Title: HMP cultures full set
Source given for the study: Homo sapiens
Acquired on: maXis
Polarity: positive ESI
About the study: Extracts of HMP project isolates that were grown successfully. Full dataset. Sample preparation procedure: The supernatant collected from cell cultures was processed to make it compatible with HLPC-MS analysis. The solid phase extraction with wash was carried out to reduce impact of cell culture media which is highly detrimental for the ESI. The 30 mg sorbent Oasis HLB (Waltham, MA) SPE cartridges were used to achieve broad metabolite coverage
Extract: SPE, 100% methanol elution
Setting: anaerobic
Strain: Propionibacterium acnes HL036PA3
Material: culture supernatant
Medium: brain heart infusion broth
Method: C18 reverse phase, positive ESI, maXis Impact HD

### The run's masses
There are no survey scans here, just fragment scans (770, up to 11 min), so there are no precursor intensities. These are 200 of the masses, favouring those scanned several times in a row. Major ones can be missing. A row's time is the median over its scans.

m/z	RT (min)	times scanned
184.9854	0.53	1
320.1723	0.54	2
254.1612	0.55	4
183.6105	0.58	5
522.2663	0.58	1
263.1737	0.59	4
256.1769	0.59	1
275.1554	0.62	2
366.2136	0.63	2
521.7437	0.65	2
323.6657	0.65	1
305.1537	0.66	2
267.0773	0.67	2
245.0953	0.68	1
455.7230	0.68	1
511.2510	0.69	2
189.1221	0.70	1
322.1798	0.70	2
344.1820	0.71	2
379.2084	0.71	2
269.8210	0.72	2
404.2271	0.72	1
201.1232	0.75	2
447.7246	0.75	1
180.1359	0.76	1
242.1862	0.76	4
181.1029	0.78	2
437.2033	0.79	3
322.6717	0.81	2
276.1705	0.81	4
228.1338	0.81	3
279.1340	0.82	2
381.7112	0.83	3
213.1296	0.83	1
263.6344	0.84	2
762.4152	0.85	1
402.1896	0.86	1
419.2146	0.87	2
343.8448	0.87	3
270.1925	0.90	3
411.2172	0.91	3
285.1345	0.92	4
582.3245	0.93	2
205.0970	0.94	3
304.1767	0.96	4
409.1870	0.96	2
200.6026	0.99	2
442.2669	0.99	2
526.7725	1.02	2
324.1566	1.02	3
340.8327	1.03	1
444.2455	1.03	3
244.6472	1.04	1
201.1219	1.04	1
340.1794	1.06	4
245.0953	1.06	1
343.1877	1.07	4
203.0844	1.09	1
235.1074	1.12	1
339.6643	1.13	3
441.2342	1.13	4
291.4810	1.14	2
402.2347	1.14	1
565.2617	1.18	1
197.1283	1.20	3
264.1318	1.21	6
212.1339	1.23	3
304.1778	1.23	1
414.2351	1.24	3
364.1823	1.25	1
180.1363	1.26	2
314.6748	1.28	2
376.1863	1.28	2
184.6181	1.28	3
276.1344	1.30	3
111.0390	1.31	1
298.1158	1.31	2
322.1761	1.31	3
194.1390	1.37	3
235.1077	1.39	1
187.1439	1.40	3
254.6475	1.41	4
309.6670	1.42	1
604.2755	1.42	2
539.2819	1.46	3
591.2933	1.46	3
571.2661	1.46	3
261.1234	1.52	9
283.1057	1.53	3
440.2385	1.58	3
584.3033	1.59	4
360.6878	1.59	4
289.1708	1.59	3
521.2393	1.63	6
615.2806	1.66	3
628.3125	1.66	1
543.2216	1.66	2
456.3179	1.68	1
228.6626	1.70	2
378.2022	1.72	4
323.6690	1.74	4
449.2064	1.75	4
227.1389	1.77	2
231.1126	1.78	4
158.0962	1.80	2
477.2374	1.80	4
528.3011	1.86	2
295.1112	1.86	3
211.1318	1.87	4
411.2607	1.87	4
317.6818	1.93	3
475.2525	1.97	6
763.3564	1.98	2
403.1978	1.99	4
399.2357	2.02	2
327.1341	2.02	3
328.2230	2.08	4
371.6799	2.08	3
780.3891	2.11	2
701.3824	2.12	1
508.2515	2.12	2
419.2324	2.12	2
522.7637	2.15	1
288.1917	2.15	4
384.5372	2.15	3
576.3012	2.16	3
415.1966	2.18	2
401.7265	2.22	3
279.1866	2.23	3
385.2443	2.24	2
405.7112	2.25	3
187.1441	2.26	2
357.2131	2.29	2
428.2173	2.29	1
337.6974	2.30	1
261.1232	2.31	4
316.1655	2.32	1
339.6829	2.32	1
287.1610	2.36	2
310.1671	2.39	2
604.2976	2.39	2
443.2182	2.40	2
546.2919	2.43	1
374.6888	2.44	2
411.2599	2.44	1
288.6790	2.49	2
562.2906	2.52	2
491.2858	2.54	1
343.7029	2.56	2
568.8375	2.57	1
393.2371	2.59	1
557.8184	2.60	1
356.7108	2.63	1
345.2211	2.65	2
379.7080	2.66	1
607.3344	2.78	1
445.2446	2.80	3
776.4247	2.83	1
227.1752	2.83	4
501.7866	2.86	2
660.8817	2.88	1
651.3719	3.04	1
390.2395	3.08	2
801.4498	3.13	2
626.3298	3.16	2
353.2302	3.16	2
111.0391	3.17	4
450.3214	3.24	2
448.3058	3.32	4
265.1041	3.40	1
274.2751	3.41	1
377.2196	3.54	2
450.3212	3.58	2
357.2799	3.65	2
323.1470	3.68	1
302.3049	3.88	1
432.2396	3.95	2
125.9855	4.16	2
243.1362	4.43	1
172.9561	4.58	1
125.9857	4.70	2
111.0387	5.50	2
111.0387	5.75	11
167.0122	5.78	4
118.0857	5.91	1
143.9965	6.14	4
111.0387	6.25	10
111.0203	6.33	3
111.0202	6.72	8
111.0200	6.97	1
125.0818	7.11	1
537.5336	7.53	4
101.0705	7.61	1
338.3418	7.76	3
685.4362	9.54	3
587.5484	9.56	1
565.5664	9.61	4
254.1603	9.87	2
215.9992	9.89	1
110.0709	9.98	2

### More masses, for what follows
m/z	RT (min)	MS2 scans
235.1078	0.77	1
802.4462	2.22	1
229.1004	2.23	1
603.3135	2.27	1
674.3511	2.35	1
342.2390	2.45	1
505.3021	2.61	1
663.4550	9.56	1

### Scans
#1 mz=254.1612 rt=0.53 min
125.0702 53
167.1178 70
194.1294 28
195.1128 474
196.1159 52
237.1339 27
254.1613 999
[M+H]+ of C11H19N5O2; a weak lead is Verpacamide A, NC(N)=NCCCC1NC(=O)C2CCCN2C1=O or something close to it. Estimated probability 0.59. Likely class: Carboxylic acids and derivatives.
Peak assignments: m/z 254.1613 C11H20N5O2+ (precursor); m/z 237.1339 C11H17N4O2+; m/z 195.1128 C10H15N2O2+; m/z 194.1294 C10H16N3O+; m/z 167.1178 C9H15N2O+; m/z 125.0702 C6H9N2O+

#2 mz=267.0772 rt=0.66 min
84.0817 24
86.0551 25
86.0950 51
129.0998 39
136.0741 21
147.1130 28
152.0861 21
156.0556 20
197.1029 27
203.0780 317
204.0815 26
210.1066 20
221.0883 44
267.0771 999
[M+Na]+ of C10H16N2O3S; a weak lead is Cyclo(L-Pro-OMet), C[S+]([O-])CCC1NC(=O)C2CCCN2C1=O or something close to it. Estimated probability 0.57. Likely class: Carboxylic acids and derivatives. This ion alone may not settle the call.
Peak assignments: m/z 267.0771 C10H16N2NaO3S+ (precursor); m/z 221.0883 C9H14N2NaO3+; m/z 203.0780 C9H12N2NaO2+; m/z 86.0950 C5H12N+; m/z 84.0817 C5H10N+

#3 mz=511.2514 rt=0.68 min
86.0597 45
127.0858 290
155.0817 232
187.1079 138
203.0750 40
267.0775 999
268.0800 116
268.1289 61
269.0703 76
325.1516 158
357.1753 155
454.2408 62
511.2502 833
[M+H]+ of C22H34N6O8; probably CC(NC(=O)C1CCCN1C(=O)CNC(=O)C1CC(O)CN1C(=O)C1CCCN1C(=O)CN)C(=O)O or a near isomer. Estimated probability 0.72. Likely class: Polypeptides.
Peak assignments: m/z 511.2502 C22H35N6O8+ (precursor); m/z 357.1753 C15H25N4O6+; m/z 268.1289 C12H18N3O4+; m/z 187.1079 C8H15N2O3+; m/z 155.0817 C7H11N2O2+; m/z 127.0858 C6H11N2O+; m/z 86.0597 C4H8NO+

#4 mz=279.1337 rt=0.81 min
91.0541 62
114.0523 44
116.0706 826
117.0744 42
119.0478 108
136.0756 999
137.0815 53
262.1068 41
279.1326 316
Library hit: tyrosyl-proline; C14H18N2O4; [M+H]+; NC(Cc1ccc(O)cc1)C(=O)N1CCCC1C(=O)O. Belongs to Organic acids and derivatives > Carboxylic acids and derivatives.
Peak assignments: m/z 279.1326 C14H19N2O4+ (precursor); m/z 262.1068 C14H16NO4+; m/z 136.0756 C8H10NO+ tyrosine immonium; m/z 119.0478 C8H7O+; m/z 116.0706 C5H10NO2+ from *N1CCCC1C(=O)O; m/z 91.0541 C7H7+ benzyl/tropylium

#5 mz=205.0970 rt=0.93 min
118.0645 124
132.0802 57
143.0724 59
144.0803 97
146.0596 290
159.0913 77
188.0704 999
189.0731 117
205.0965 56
[M+H]+ of Tryptophan (C11H12N2O2); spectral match. NC(Cc1c[nH]c2ccccc12)C(=O)O Ambiguous: O=C(O)CNCc1c[nH]c2ccccc12 fits too. Compound class: Organoheterocyclic compounds / Indoles and derivatives.
Peak assignments: m/z 205.0965 C11H13N2O2+ (precursor); m/z 188.0704 C11H10NO2+; m/z 159.0913 C10H11N2+; m/z 146.0596 C9H8NO+; m/z 144.0803 C10H10N+; m/z 132.0802 C9H10N+; m/z 118.0645 C8H8N+

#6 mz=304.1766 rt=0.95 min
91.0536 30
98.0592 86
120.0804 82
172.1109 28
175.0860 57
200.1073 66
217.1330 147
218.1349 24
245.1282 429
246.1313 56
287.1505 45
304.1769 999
[M+H]+ of C15H21N5O2; probably N=C(N)NCCCC1NC(=O)C(Cc2ccccc2)NC1=O or a near isomer. Estimated probability 0.74. Likely class: Carboxylic acids and derivatives.
Peak assignments: m/z 304.1769 C15H22N5O2+ (precursor); m/z 287.1505 C15H19N4O2+; m/z 245.1282 C14H17N2O2+; m/z 217.1330 C13H17N2O+; m/z 200.1073 C13H14NO+; m/z 175.0860 C10H11N2O+; m/z 172.1109 C12H14N+; m/z 120.0804 C8H10N+; m/z 98.0592 C5H8NO+; m/z 91.0536 C7H7+

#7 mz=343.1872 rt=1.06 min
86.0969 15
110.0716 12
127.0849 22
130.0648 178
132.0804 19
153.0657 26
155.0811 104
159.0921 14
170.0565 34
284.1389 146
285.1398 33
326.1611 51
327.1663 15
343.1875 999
[M+H]+ of C17H22N6O2; a weak lead is NC(N)=NCCCC1NC(=O)C(Cc2c[nH]c3ccccc23)NC1=O or something close to it. Estimated probability 0.53. Likely class: Indoles and derivatives.
Peak assignments: m/z 343.1875 C17H23N6O2+ (precursor); m/z 326.1611 C17H20N5O2+; m/z 284.1389 C16H18N3O2+; m/z 159.0921 C10H11N2+; m/z 155.0811 C7H11N2O2+; m/z 153.0657 C7H9N2O2+; m/z 132.0804 C9H10N+; m/z 130.0648 C9H8N+; m/z 110.0716 C5H8N3+; m/z 86.0969 C5H12N+

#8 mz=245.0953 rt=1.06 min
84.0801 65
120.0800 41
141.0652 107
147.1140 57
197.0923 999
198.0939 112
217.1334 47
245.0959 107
[M+H]+ of C10H16N2O3S; a weak lead is CSCCC1NC(=O)C2CC(O)CN2C1=O or something close to it. Estimated probability 0.61. Likely class: Carboxylic acids and derivatives.
Peak assignments: m/z 245.0959 C10H17N2O3S+ (precursor); m/z 197.0923 C9H13N2O3+; m/z 141.0652 C6H9N2O2+; m/z 120.0800 C8H10N+; m/z 84.0801 C5H10N+

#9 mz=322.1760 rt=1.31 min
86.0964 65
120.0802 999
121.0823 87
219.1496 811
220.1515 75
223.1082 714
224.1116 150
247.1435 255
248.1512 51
[M+H]+ of C16H23N3O4; probably Val-Phe-Gly, CC(C)C(N)C(=O)NC(Cc1ccccc1)C(=O)NCC(=O)O or a near isomer. Estimated probability 0.78. Likely class: Polypeptides.
Peak assignments: m/z 247.1435 C14H19N2O2+; m/z 223.1082 C11H15N2O3+; m/z 219.1496 C13H19N2O+; m/z 120.0802 C8H10N+; m/z 86.0964 C5H12N+

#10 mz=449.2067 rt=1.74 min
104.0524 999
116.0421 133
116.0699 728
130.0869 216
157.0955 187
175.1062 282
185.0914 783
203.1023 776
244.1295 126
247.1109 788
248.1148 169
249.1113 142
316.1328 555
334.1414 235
[M+H]+ of C18H32N4O7S; probably CSCCC(NC(=O)C(NC(=O)C(N)C(C)O)C(C)O)C(=O)N1CCCC1C(=O)O or a near isomer. Estimated probability 0.75. Likely class: Carboxylic acids and derivatives.
Peak assignments: m/z 334.1414 C13H24N3O5S+; m/z 316.1328 C13H22N3O4S+; m/z 249.1113 C14H17O4+; m/z 247.1109 C10H19N2O3S+; m/z 244.1295 C10H18N3O4+; m/z 203.1023 C8H15N2O4+; m/z 185.0914 C8H13N2O3+; m/z 175.1062 C7H15N2O3+; m/z 157.0955 C7H13N2O2+; m/z 130.0869 C6H12NO2+; m/z 116.0699 C5H10NO2+; m/z 104.0524 C4H10NS+

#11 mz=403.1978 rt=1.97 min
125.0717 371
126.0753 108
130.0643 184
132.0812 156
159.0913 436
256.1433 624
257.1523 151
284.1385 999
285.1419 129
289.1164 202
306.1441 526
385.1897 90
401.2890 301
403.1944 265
[M+H]+ of C20H26N4O5; a weak lead is CC(O)C(NC(=O)C(Cc1c[nH]c2ccccc12)NC(=O)C1CCCN1)C(=O)O or something close to it. Estimated probability 0.64. Likely class: Carboxylic acids and derivatives.
Peak assignments: m/z 403.1944 C20H27N4O5+ (precursor); m/z 306.1441 C15H20N3O4+; m/z 289.1164 C15H17N2O4+; m/z 284.1385 C16H18N3O2+; m/z 257.1523 C17H21O2+; m/z 256.1433 C15H18N3O+; m/z 159.0913 C10H11N2+; m/z 132.0812 C9H10N+; m/z 130.0643 C9H8N+; m/z 125.0717 C6H9N2O+

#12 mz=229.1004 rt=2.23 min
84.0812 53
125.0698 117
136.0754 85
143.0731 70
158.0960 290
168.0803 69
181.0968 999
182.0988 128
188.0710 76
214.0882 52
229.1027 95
[M+H]+ of C10H16N2O2S; a weak lead is cyclo(methionylpropyl), CSCCC1NC(=O)C2CCCN2C1=O or something close to it. Estimated probability 0.61. Likely class: Carboxylic acids and derivatives.
Peak assignments: m/z 181.0968 C9H13N2O2+; m/z 136.0754 C8H10NO+; m/z 125.0698 C6H9N2O+; m/z 84.0812 C5H10N+

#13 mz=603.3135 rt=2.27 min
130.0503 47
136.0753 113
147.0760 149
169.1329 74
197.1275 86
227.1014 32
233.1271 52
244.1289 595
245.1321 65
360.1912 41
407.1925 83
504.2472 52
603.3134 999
[M+H]+ of C29H42N6O8; probably CC(C)C(N)C(=O)N1CCCC1C(=O)NC(Cc1ccc(O)cc1)C(=O)N1CCCC1C(=O)NC(CCC(N)=O)C(=O)O or a near isomer. Estimated probability 0.77. Likely class: Polypeptides.
Peak assignments: m/z 603.3134 C29H43N6O8+ (precursor); m/z 360.1912 C19H26N3O4+; m/z 244.1289 C10H18N3O4+; m/z 233.1271 C13H17N2O2+; m/z 227.1014 C10H15N2O4+; m/z 197.1275 C10H17N2O2+; m/z 169.1329 C9H17N2O+; m/z 147.0760 C5H11N2O3+; m/z 136.0753 C8H10NO+; m/z 130.0503 C5H8NO3+

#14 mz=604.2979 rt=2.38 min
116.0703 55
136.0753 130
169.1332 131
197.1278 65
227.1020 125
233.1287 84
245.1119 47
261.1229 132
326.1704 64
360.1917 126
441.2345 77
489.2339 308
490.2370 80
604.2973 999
[M+H]+ of C29H41N5O9; probably beta-casochemotide-1, CC(C)C(NC(=O)C1CCCN1C(=O)C(N)Cc1ccc(O)cc1)C(=O)NC(CCC(=O)O)C(=O)N1CCCC1C(=O)O or a near isomer. Estimated probability 0.77. Likely class: Polypeptides.
Peak assignments: m/z 604.2973 C29H42N5O9+ (precursor); m/z 489.2339 C24H33N4O7+; m/z 360.1917 C19H26N3O4+; m/z 326.1704 C15H24N3O5+; m/z 261.1229 C14H17N2O3+; m/z 245.1119 C10H17N2O5+; m/z 233.1287 C13H17N2O2+; m/z 227.1020 C10H15N2O4+; m/z 197.1278 C10H17N2O2+; m/z 169.1332 C9H17N2O+; m/z 136.0753 C8H10NO+; m/z 116.0703 C5H10NO2+

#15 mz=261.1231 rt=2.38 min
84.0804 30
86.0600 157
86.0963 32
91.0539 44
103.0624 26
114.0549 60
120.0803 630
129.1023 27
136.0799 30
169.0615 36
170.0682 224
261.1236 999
Level 3: C14H16N2O3 | [M+H]+ | cyclo(Phe-4-Hyp) or isomer | O=C1NC(Cc2ccccc2)C(=O)N2CC(O)CC12. (Organic acids and derivatives / Carboxylic acids and derivatives).
Peak assignments: m/z 261.1236 C14H17N2O3+ (precursor); m/z 170.0682 C7H10N2O3+•; m/z 120.0803 C8H10N+; m/z 114.0549 C5H8NO2+

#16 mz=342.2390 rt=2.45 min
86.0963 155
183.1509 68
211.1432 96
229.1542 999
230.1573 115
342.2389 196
diprotin A, C17H31N3O4, [M+H]+, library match (level 2). SMILES CCC(C)C(N)C(=O)N1CCCC1C(=O)NC(C(=O)O)C(C)CC A positional isomer or stereoisomer could give the same spectrum. Belongs to Carboxylic acids and derivatives.
Peak assignments: m/z 342.2389 C17H32N3O4+ (precursor); m/z 229.1542 C11H21N2O3+; m/z 211.1432 C11H19N2O2+; m/z 86.0963 C5H12N+

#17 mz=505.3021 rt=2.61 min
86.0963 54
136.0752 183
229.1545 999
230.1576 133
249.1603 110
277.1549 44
[M+H]+ of C26H40N4O6; a weak lead is CCC(C)C(NC(=O)C1CCCN1C(=O)C(NC(=O)C(N)Cc1ccc(O)cc1)C(C)CC)C(=O)O or something close to it. Estimated probability 0.53. Likely class: Polypeptides.
Candidates for C26H40N4O6 [M+H]+, with the chance of each: CCC(C)C(NC(=O)C1CCCN1C(=O)C(NC(=O)C(N)Cc1ccc(O)cc1)C(C)CC)C(=O)O, p=0.38; CCC(C)C(NC(=O)C1CCCN1C(=O)C(CC(C)C)NC(=O)C(N)Cc1ccc(O)cc1)C(=O)O (in silico), p=0.03; CCC(C)C(NC(=O)C(N)Cc1ccc(O)cc1)C(=O)N1CCCC1C(=O)NC(CC(C)C)C(=O)O (in silico), p=0.03; not listed, p=0.56
Peak assignments: m/z 277.1549 C15H21N2O3+; m/z 249.1603 C14H21N2O2+; m/z 229.1545 C11H21N2O3+; m/z 136.0752 C8H10NO+; m/z 86.0963 C5H12N+

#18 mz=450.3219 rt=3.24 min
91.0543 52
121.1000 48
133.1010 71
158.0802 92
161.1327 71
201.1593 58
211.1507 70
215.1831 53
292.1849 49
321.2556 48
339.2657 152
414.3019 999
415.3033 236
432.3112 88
Glycoursodeoxycholic acid, CC(CCC(=O)NCC(=O)O)C1CCC2C3C(O)CC4CC(O)CCC4(C)C3CCC12C or a close isomer (C26H43NO5, [M+H]+). Estimated probability 0.95. Likely class: Steroids and steroid derivatives.
Peak assignments: m/z 432.3112 C26H42NO4+; m/z 414.3019 C26H40NO3+; m/z 339.2657 C24H35O+; m/z 321.2556 C24H33+; m/z 161.1327 C12H17+; m/z 158.0802 C7H12NO3+; m/z 133.1010 C10H13+; m/z 121.1000 C9H13+; m/z 91.0543 C7H7+

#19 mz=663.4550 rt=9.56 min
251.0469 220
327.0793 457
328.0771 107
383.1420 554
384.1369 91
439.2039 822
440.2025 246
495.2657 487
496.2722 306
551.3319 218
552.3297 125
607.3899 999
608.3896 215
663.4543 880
Formula C42H63O4P, ion [M+H]+. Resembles Tris(2,4-di-tert-butylphenyl)phosphate (CC(C)(C)c1ccc(OP(=O)(Oc2ccc(C(C)(C)C)cc2C(C)(C)C)Oc2ccc(C(C)(C)C)cc2C(C)(C)C)c(C(C)(C)C)c1) but not peak for peak; possibly an isomer. Class: Organic phosphoric acids and derivatives.
Peak assignments: m/z 663.4543 C42H64O4P+ (precursor); m/z 607.3899 C38H56O4P+; m/z 496.2722 C30H41O4P+•; m/z 495.2657 C30H40O4P+; m/z 439.2039 C26H32O4P+; m/z 383.1420 C22H24O4P+

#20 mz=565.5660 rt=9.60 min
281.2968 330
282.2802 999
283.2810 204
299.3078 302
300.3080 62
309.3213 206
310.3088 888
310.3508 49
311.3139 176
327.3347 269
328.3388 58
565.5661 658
[M+H]+ of C36H72N2O2; probably N-[2-(hexadecanoylamino)ethyl]octadecanamide, CCCCCCCCCCCCCCCCCC(=O)NCCNC(=O)CCCCCCCCCCCCCCC or a near isomer. Estimated probability 0.74. Likely class: Fatty Acyls. This scan alone may not settle the call.
Peak assignments: m/z 565.5661 C36H73N2O2+ (precursor); m/z 327.3347 C20H43N2O+; m/z 310.3088 C20H40NO+; m/z 282.2802 C18H36NO+

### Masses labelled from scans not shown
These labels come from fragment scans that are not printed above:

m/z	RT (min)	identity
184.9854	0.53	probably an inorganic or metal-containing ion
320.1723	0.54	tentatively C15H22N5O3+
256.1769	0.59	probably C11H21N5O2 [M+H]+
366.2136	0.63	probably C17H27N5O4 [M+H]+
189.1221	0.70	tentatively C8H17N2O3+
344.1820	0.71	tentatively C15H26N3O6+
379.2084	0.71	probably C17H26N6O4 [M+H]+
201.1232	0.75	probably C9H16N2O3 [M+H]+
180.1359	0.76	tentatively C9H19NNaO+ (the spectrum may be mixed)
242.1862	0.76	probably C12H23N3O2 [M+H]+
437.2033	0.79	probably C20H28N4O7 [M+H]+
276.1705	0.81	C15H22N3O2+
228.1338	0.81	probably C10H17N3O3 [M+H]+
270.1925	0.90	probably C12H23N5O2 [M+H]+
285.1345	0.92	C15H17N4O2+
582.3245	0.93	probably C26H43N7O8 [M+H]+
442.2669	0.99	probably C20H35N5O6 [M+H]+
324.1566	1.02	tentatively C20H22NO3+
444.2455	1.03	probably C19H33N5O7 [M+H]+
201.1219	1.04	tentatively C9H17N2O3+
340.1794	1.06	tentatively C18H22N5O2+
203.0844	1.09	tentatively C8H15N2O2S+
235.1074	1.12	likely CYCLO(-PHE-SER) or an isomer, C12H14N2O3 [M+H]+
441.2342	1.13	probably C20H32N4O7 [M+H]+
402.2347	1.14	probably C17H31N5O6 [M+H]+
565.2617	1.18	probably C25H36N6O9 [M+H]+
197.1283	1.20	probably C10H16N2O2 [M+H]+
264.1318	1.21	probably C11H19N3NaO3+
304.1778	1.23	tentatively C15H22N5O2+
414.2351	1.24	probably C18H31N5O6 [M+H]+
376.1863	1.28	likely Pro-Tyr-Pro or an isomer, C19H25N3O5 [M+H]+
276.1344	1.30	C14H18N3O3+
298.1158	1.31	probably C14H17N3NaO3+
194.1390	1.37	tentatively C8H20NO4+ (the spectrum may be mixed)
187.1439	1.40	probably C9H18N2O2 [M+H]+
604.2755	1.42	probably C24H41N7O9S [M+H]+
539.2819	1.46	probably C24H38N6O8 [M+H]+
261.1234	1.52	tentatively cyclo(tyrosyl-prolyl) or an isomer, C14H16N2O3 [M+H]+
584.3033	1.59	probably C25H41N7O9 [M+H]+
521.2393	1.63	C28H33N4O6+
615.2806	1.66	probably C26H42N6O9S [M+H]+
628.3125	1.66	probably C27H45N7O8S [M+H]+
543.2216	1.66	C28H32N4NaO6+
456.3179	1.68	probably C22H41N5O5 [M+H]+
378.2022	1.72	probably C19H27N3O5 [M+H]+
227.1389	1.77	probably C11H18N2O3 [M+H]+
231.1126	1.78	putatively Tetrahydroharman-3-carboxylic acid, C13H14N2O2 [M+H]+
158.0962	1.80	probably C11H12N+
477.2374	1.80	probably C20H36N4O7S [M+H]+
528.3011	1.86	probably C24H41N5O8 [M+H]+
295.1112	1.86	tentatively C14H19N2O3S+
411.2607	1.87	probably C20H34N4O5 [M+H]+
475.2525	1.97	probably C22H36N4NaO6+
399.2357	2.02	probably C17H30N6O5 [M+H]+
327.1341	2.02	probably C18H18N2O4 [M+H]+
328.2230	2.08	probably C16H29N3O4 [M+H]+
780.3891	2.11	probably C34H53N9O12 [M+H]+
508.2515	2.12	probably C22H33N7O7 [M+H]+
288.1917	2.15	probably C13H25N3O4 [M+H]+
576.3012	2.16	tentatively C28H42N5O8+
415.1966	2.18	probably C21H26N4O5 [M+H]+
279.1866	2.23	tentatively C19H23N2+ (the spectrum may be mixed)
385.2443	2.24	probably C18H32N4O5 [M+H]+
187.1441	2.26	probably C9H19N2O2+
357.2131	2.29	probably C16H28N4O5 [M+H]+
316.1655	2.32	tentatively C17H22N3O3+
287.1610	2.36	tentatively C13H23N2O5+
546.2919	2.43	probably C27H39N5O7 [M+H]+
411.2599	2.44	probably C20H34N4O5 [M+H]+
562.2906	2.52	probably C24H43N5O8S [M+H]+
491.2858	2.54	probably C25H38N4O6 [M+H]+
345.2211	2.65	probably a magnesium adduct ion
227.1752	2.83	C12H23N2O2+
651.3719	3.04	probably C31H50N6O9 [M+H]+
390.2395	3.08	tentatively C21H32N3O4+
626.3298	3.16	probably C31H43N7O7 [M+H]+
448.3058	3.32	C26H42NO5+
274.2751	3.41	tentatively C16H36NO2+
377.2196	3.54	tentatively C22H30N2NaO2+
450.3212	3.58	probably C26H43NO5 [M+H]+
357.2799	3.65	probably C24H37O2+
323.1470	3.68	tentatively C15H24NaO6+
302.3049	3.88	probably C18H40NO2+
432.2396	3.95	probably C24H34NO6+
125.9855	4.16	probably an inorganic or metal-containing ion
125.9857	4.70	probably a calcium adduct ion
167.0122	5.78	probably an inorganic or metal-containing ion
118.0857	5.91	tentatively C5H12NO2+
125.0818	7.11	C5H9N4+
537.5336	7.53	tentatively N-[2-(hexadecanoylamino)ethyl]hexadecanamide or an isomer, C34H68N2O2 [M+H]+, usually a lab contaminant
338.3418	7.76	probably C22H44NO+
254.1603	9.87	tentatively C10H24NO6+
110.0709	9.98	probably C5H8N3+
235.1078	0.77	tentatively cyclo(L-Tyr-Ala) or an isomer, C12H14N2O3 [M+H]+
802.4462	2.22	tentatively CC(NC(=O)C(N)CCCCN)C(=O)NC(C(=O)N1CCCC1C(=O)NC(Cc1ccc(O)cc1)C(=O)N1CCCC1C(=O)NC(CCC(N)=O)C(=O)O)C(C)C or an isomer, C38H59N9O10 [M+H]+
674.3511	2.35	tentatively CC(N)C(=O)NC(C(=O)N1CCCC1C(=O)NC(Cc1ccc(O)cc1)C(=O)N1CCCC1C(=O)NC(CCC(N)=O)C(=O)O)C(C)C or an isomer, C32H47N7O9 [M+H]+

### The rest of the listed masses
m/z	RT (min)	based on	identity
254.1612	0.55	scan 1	tentatively Verpacamide A or an isomer, C11H19N5O2 [M+H]+
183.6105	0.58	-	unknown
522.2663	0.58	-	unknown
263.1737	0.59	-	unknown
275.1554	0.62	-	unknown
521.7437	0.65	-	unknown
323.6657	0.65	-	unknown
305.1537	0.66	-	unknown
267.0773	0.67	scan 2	tentatively Cyclo(L-Pro-OMet) or an isomer, C10H16N2O3S [M+Na]+
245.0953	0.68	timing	probably [M+H]+ of the molecule that gives 267.0773 (tentatively Cyclo(L-Pro-OMet) or an isomer)
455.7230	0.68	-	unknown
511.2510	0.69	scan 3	likely CC(NC(=O)C1CCCN1C(=O)CNC(=O)C1CC(O)CN1C(=O)C1CCCN1C(=O)CN)C(=O)O or an isomer, C22H34N6O8 [M+H]+
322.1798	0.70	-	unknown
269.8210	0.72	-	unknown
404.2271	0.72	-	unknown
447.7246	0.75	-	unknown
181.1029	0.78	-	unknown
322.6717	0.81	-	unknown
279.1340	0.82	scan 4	putatively tyrosyl-proline, C14H18N2O4 [M+H]+
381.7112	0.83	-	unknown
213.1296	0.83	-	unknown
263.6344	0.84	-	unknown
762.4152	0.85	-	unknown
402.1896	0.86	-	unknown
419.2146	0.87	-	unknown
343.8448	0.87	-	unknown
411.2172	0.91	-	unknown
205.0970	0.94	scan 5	putatively Tryptophan or an isomer, C11H12N2O2 [M+H]+
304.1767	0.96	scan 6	likely N=C(N)NCCCC1NC(=O)C(Cc2ccccc2)NC1=O or an isomer, C15H21N5O2 [M+H]+
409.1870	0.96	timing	probably [2M+H]+ of the molecule that gives 205.0970 (putatively Tryptophan or an isomer)
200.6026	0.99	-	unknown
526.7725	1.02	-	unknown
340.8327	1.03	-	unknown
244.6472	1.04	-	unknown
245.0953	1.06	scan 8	tentatively CSCCC1NC(=O)C2CC(O)CN2C1=O or an isomer, C10H16N2O3S [M+H]+
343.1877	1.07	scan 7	tentatively NC(N)=NCCCC1NC(=O)C(Cc2c[nH]c3ccccc23)NC1=O or an isomer, C17H22N6O2 [M+H]+
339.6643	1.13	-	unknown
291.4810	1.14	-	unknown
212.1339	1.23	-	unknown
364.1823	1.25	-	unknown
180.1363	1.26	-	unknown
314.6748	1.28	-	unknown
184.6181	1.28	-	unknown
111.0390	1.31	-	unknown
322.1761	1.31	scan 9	likely Val-Phe-Gly or an isomer, C16H23N3O4 [M+H]+
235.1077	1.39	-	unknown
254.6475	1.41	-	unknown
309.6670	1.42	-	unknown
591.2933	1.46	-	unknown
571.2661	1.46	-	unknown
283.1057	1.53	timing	probably [M+Na]+ of the molecule that gives 261.1234 (tentatively cyclo(tyrosyl-prolyl) or an isomer)
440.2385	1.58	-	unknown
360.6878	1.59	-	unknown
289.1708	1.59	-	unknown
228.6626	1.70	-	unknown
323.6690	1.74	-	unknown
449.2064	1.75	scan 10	likely CSCCC(NC(=O)C(NC(=O)C(N)C(C)O)C(C)O)C(=O)N1CCCC1C(=O)O or an isomer, C18H32N4O7S [M+H]+
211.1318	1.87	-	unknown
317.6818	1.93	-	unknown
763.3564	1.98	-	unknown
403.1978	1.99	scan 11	tentatively CC(O)C(NC(=O)C(Cc1c[nH]c2ccccc12)NC(=O)C1CCCN1)C(=O)O or an isomer, C20H26N4O5 [M+H]+
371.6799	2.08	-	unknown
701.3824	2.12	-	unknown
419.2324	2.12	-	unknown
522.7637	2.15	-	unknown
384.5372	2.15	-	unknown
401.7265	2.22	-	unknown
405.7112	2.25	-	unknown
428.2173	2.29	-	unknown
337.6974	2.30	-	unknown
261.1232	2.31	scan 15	tentatively cyclo(Phe-4-Hyp) or an isomer, C14H16N2O3 [M+H]+
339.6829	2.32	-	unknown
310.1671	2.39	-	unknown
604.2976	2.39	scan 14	likely beta-casochemotide-1 or an isomer, C29H41N5O9 [M+H]+
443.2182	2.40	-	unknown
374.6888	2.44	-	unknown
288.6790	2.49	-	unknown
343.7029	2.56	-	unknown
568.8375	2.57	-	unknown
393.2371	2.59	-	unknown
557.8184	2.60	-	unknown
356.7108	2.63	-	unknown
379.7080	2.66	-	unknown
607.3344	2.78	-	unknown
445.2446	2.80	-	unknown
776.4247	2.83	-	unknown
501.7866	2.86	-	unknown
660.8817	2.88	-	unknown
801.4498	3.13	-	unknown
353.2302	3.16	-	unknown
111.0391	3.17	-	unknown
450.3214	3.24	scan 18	Glycoursodeoxycholic acid or an isomer, C26H43NO5 [M+H]+
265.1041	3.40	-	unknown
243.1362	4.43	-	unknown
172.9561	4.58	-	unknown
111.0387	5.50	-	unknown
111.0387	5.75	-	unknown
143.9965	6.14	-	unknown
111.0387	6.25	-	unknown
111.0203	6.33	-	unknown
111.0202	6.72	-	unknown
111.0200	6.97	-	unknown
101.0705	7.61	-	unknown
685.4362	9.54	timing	probably [M+Na]+ of the molecule that gives 663.4550 (tentatively Tris(2,4-di-tert-butylphenyl)phosphate or an isomer), usually a lab contaminant
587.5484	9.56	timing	probably [M+Na]+ of the molecule that gives 565.5664 (likely N-[2-(hexadecanoylamino)ethyl]octadecanamide or an isomer), usually a lab contaminant
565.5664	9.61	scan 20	likely N-[2-(hexadecanoylamino)ethyl]octadecanamide or an isomer, C36H72N2O2 [M+H]+, usually a lab contaminant
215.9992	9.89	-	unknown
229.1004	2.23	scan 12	tentatively cyclo(methionylpropyl) or an isomer, C10H16N2O2S [M+H]+
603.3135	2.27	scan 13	likely CC(C)C(N)C(=O)N1CCCC1C(=O)NC(Cc1ccc(O)cc1)C(=O)N1CCCC1C(=O)NC(CCC(N)=O)C(=O)O or an isomer, C29H42N6O8 [M+H]+
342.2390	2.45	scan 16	putatively diprotin A or an isomer, C17H31N3O4 [M+H]+
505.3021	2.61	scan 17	tentatively CCC(C)C(NC(=O)C1CCCN1C(=O)C(NC(=O)C(N)Cc1ccc(O)cc1)C(C)CC)C(=O)O or an isomer, C26H40N4O6 [M+H]+
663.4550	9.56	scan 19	tentatively Tris(2,4-di-tert-butylphenyl)phosphate or an isomer, C42H63O4P [M+H]+, usually a lab contaminant

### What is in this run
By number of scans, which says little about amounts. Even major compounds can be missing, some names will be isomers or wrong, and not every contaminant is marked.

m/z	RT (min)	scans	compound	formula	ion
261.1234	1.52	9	tentatively cyclo(tyrosyl-prolyl) or an isomer	C14H16N2O3	[M+H]+
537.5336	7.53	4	tentatively N-[2-(hexadecanoylamino)ethyl]hexadecanamide or an isomer, usually a lab contaminant	C34H68N2O2	[M+H]+
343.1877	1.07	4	tentatively NC(N)=NCCCC1NC(=O)C(Cc2c[nH]c3ccccc23)NC1=O or an isomer	C17H22N6O2	[M+H]+
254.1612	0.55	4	tentatively Verpacamide A or an isomer	C11H19N5O2	[M+H]+
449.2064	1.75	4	likely CSCCC(NC(=O)C(NC(=O)C(N)C(C)O)C(C)O)C(=O)N1CCCC1C(=O)O or an isomer	C18H32N4O7S	[M+H]+
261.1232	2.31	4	tentatively cyclo(Phe-4-Hyp) or an isomer	C14H16N2O3	[M+H]+
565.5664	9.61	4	likely N-[2-(hexadecanoylamino)ethyl]octadecanamide or an isomer, usually a lab contaminant	C36H72N2O2	[M+H]+
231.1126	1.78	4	putatively Tetrahydroharman-3-carboxylic acid	C13H14N2O2	[M+H]+
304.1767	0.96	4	likely N=C(N)NCCCC1NC(=O)C(Cc2ccccc2)NC1=O or an isomer	C15H21N5O2	[M+H]+
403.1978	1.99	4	tentatively CC(O)C(NC(=O)C(Cc1c[nH]c2ccccc12)NC(=O)C1CCCN1)C(=O)O or an isomer	C20H26N4O5	[M+H]+
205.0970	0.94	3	putatively Tryptophan or an isomer	C11H12N2O2	[M+H]+
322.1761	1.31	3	likely Val-Phe-Gly or an isomer	C16H23N3O4	[M+H]+
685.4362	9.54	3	tentatively Tris(2,4-di-tert-butylphenyl)phosphate or an isomer, usually a lab contaminant	C42H63O4P	probably [M+Na]+
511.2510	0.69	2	likely CC(NC(=O)C1CCCN1C(=O)CNC(=O)C1CC(O)CN1C(=O)C1CCCN1C(=O)CN)C(=O)O or an isomer	C22H34N6O8	[M+H]+
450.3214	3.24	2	Glycoursodeoxycholic acid or an isomer	C26H43NO5	[M+H]+
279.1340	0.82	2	putatively tyrosyl-proline	C14H18N2O4	[M+H]+
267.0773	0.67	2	tentatively Cyclo(L-Pro-OMet) or an isomer	C10H16N2O3S	[M+Na]+
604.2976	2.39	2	likely beta-casochemotide-1 or an isomer	C29H41N5O9	[M+H]+
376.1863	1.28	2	likely Pro-Tyr-Pro or an isomer	C19H25N3O5	[M+H]+
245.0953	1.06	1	tentatively CSCCC1NC(=O)C2CC(O)CN2C1=O or an isomer	C10H16N2O3S	[M+H]+
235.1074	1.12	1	likely CYCLO(-PHE-SER) or an isomer	C12H14N2O3	[M+H]+
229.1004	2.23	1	tentatively cyclo(methionylpropyl) or an isomer	C10H16N2O2S	[M+H]+
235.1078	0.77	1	tentatively cyclo(L-Tyr-Ala) or an isomer	C12H14N2O3	[M+H]+
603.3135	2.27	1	likely CC(C)C(N)C(=O)N1CCCC1C(=O)NC(Cc1ccc(O)cc1)C(=O)N1CCCC1C(=O)NC(CCC(N)=O)C(=O)O or an isomer	C29H42N6O8	[M+H]+
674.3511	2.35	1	tentatively CC(N)C(=O)NC(C(=O)N1CCCC1C(=O)NC(Cc1ccc(O)cc1)C(=O)N1CCCC1C(=O)NC(CCC(N)=O)C(=O)O)C(C)C or an isomer	C32H47N7O9	[M+H]+
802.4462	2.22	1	tentatively CC(NC(=O)C(N)CCCCN)C(=O)NC(C(=O)N1CCCC1C(=O)NC(Cc1ccc(O)cc1)C(=O)N1CCCC1C(=O)NC(CCC(N)=O)C(=O)O)C(C)C or an isomer	C38H59N9O10	[M+H]+
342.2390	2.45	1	putatively diprotin A or an isomer	C17H31N3O4	[M+H]+
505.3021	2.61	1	tentatively CCC(C)C(NC(=O)C1CCCN1C(=O)C(NC(=O)C(N)Cc1ccc(O)cc1)C(C)CC)C(=O)O or an isomer	C26H40N4O6	[M+H]+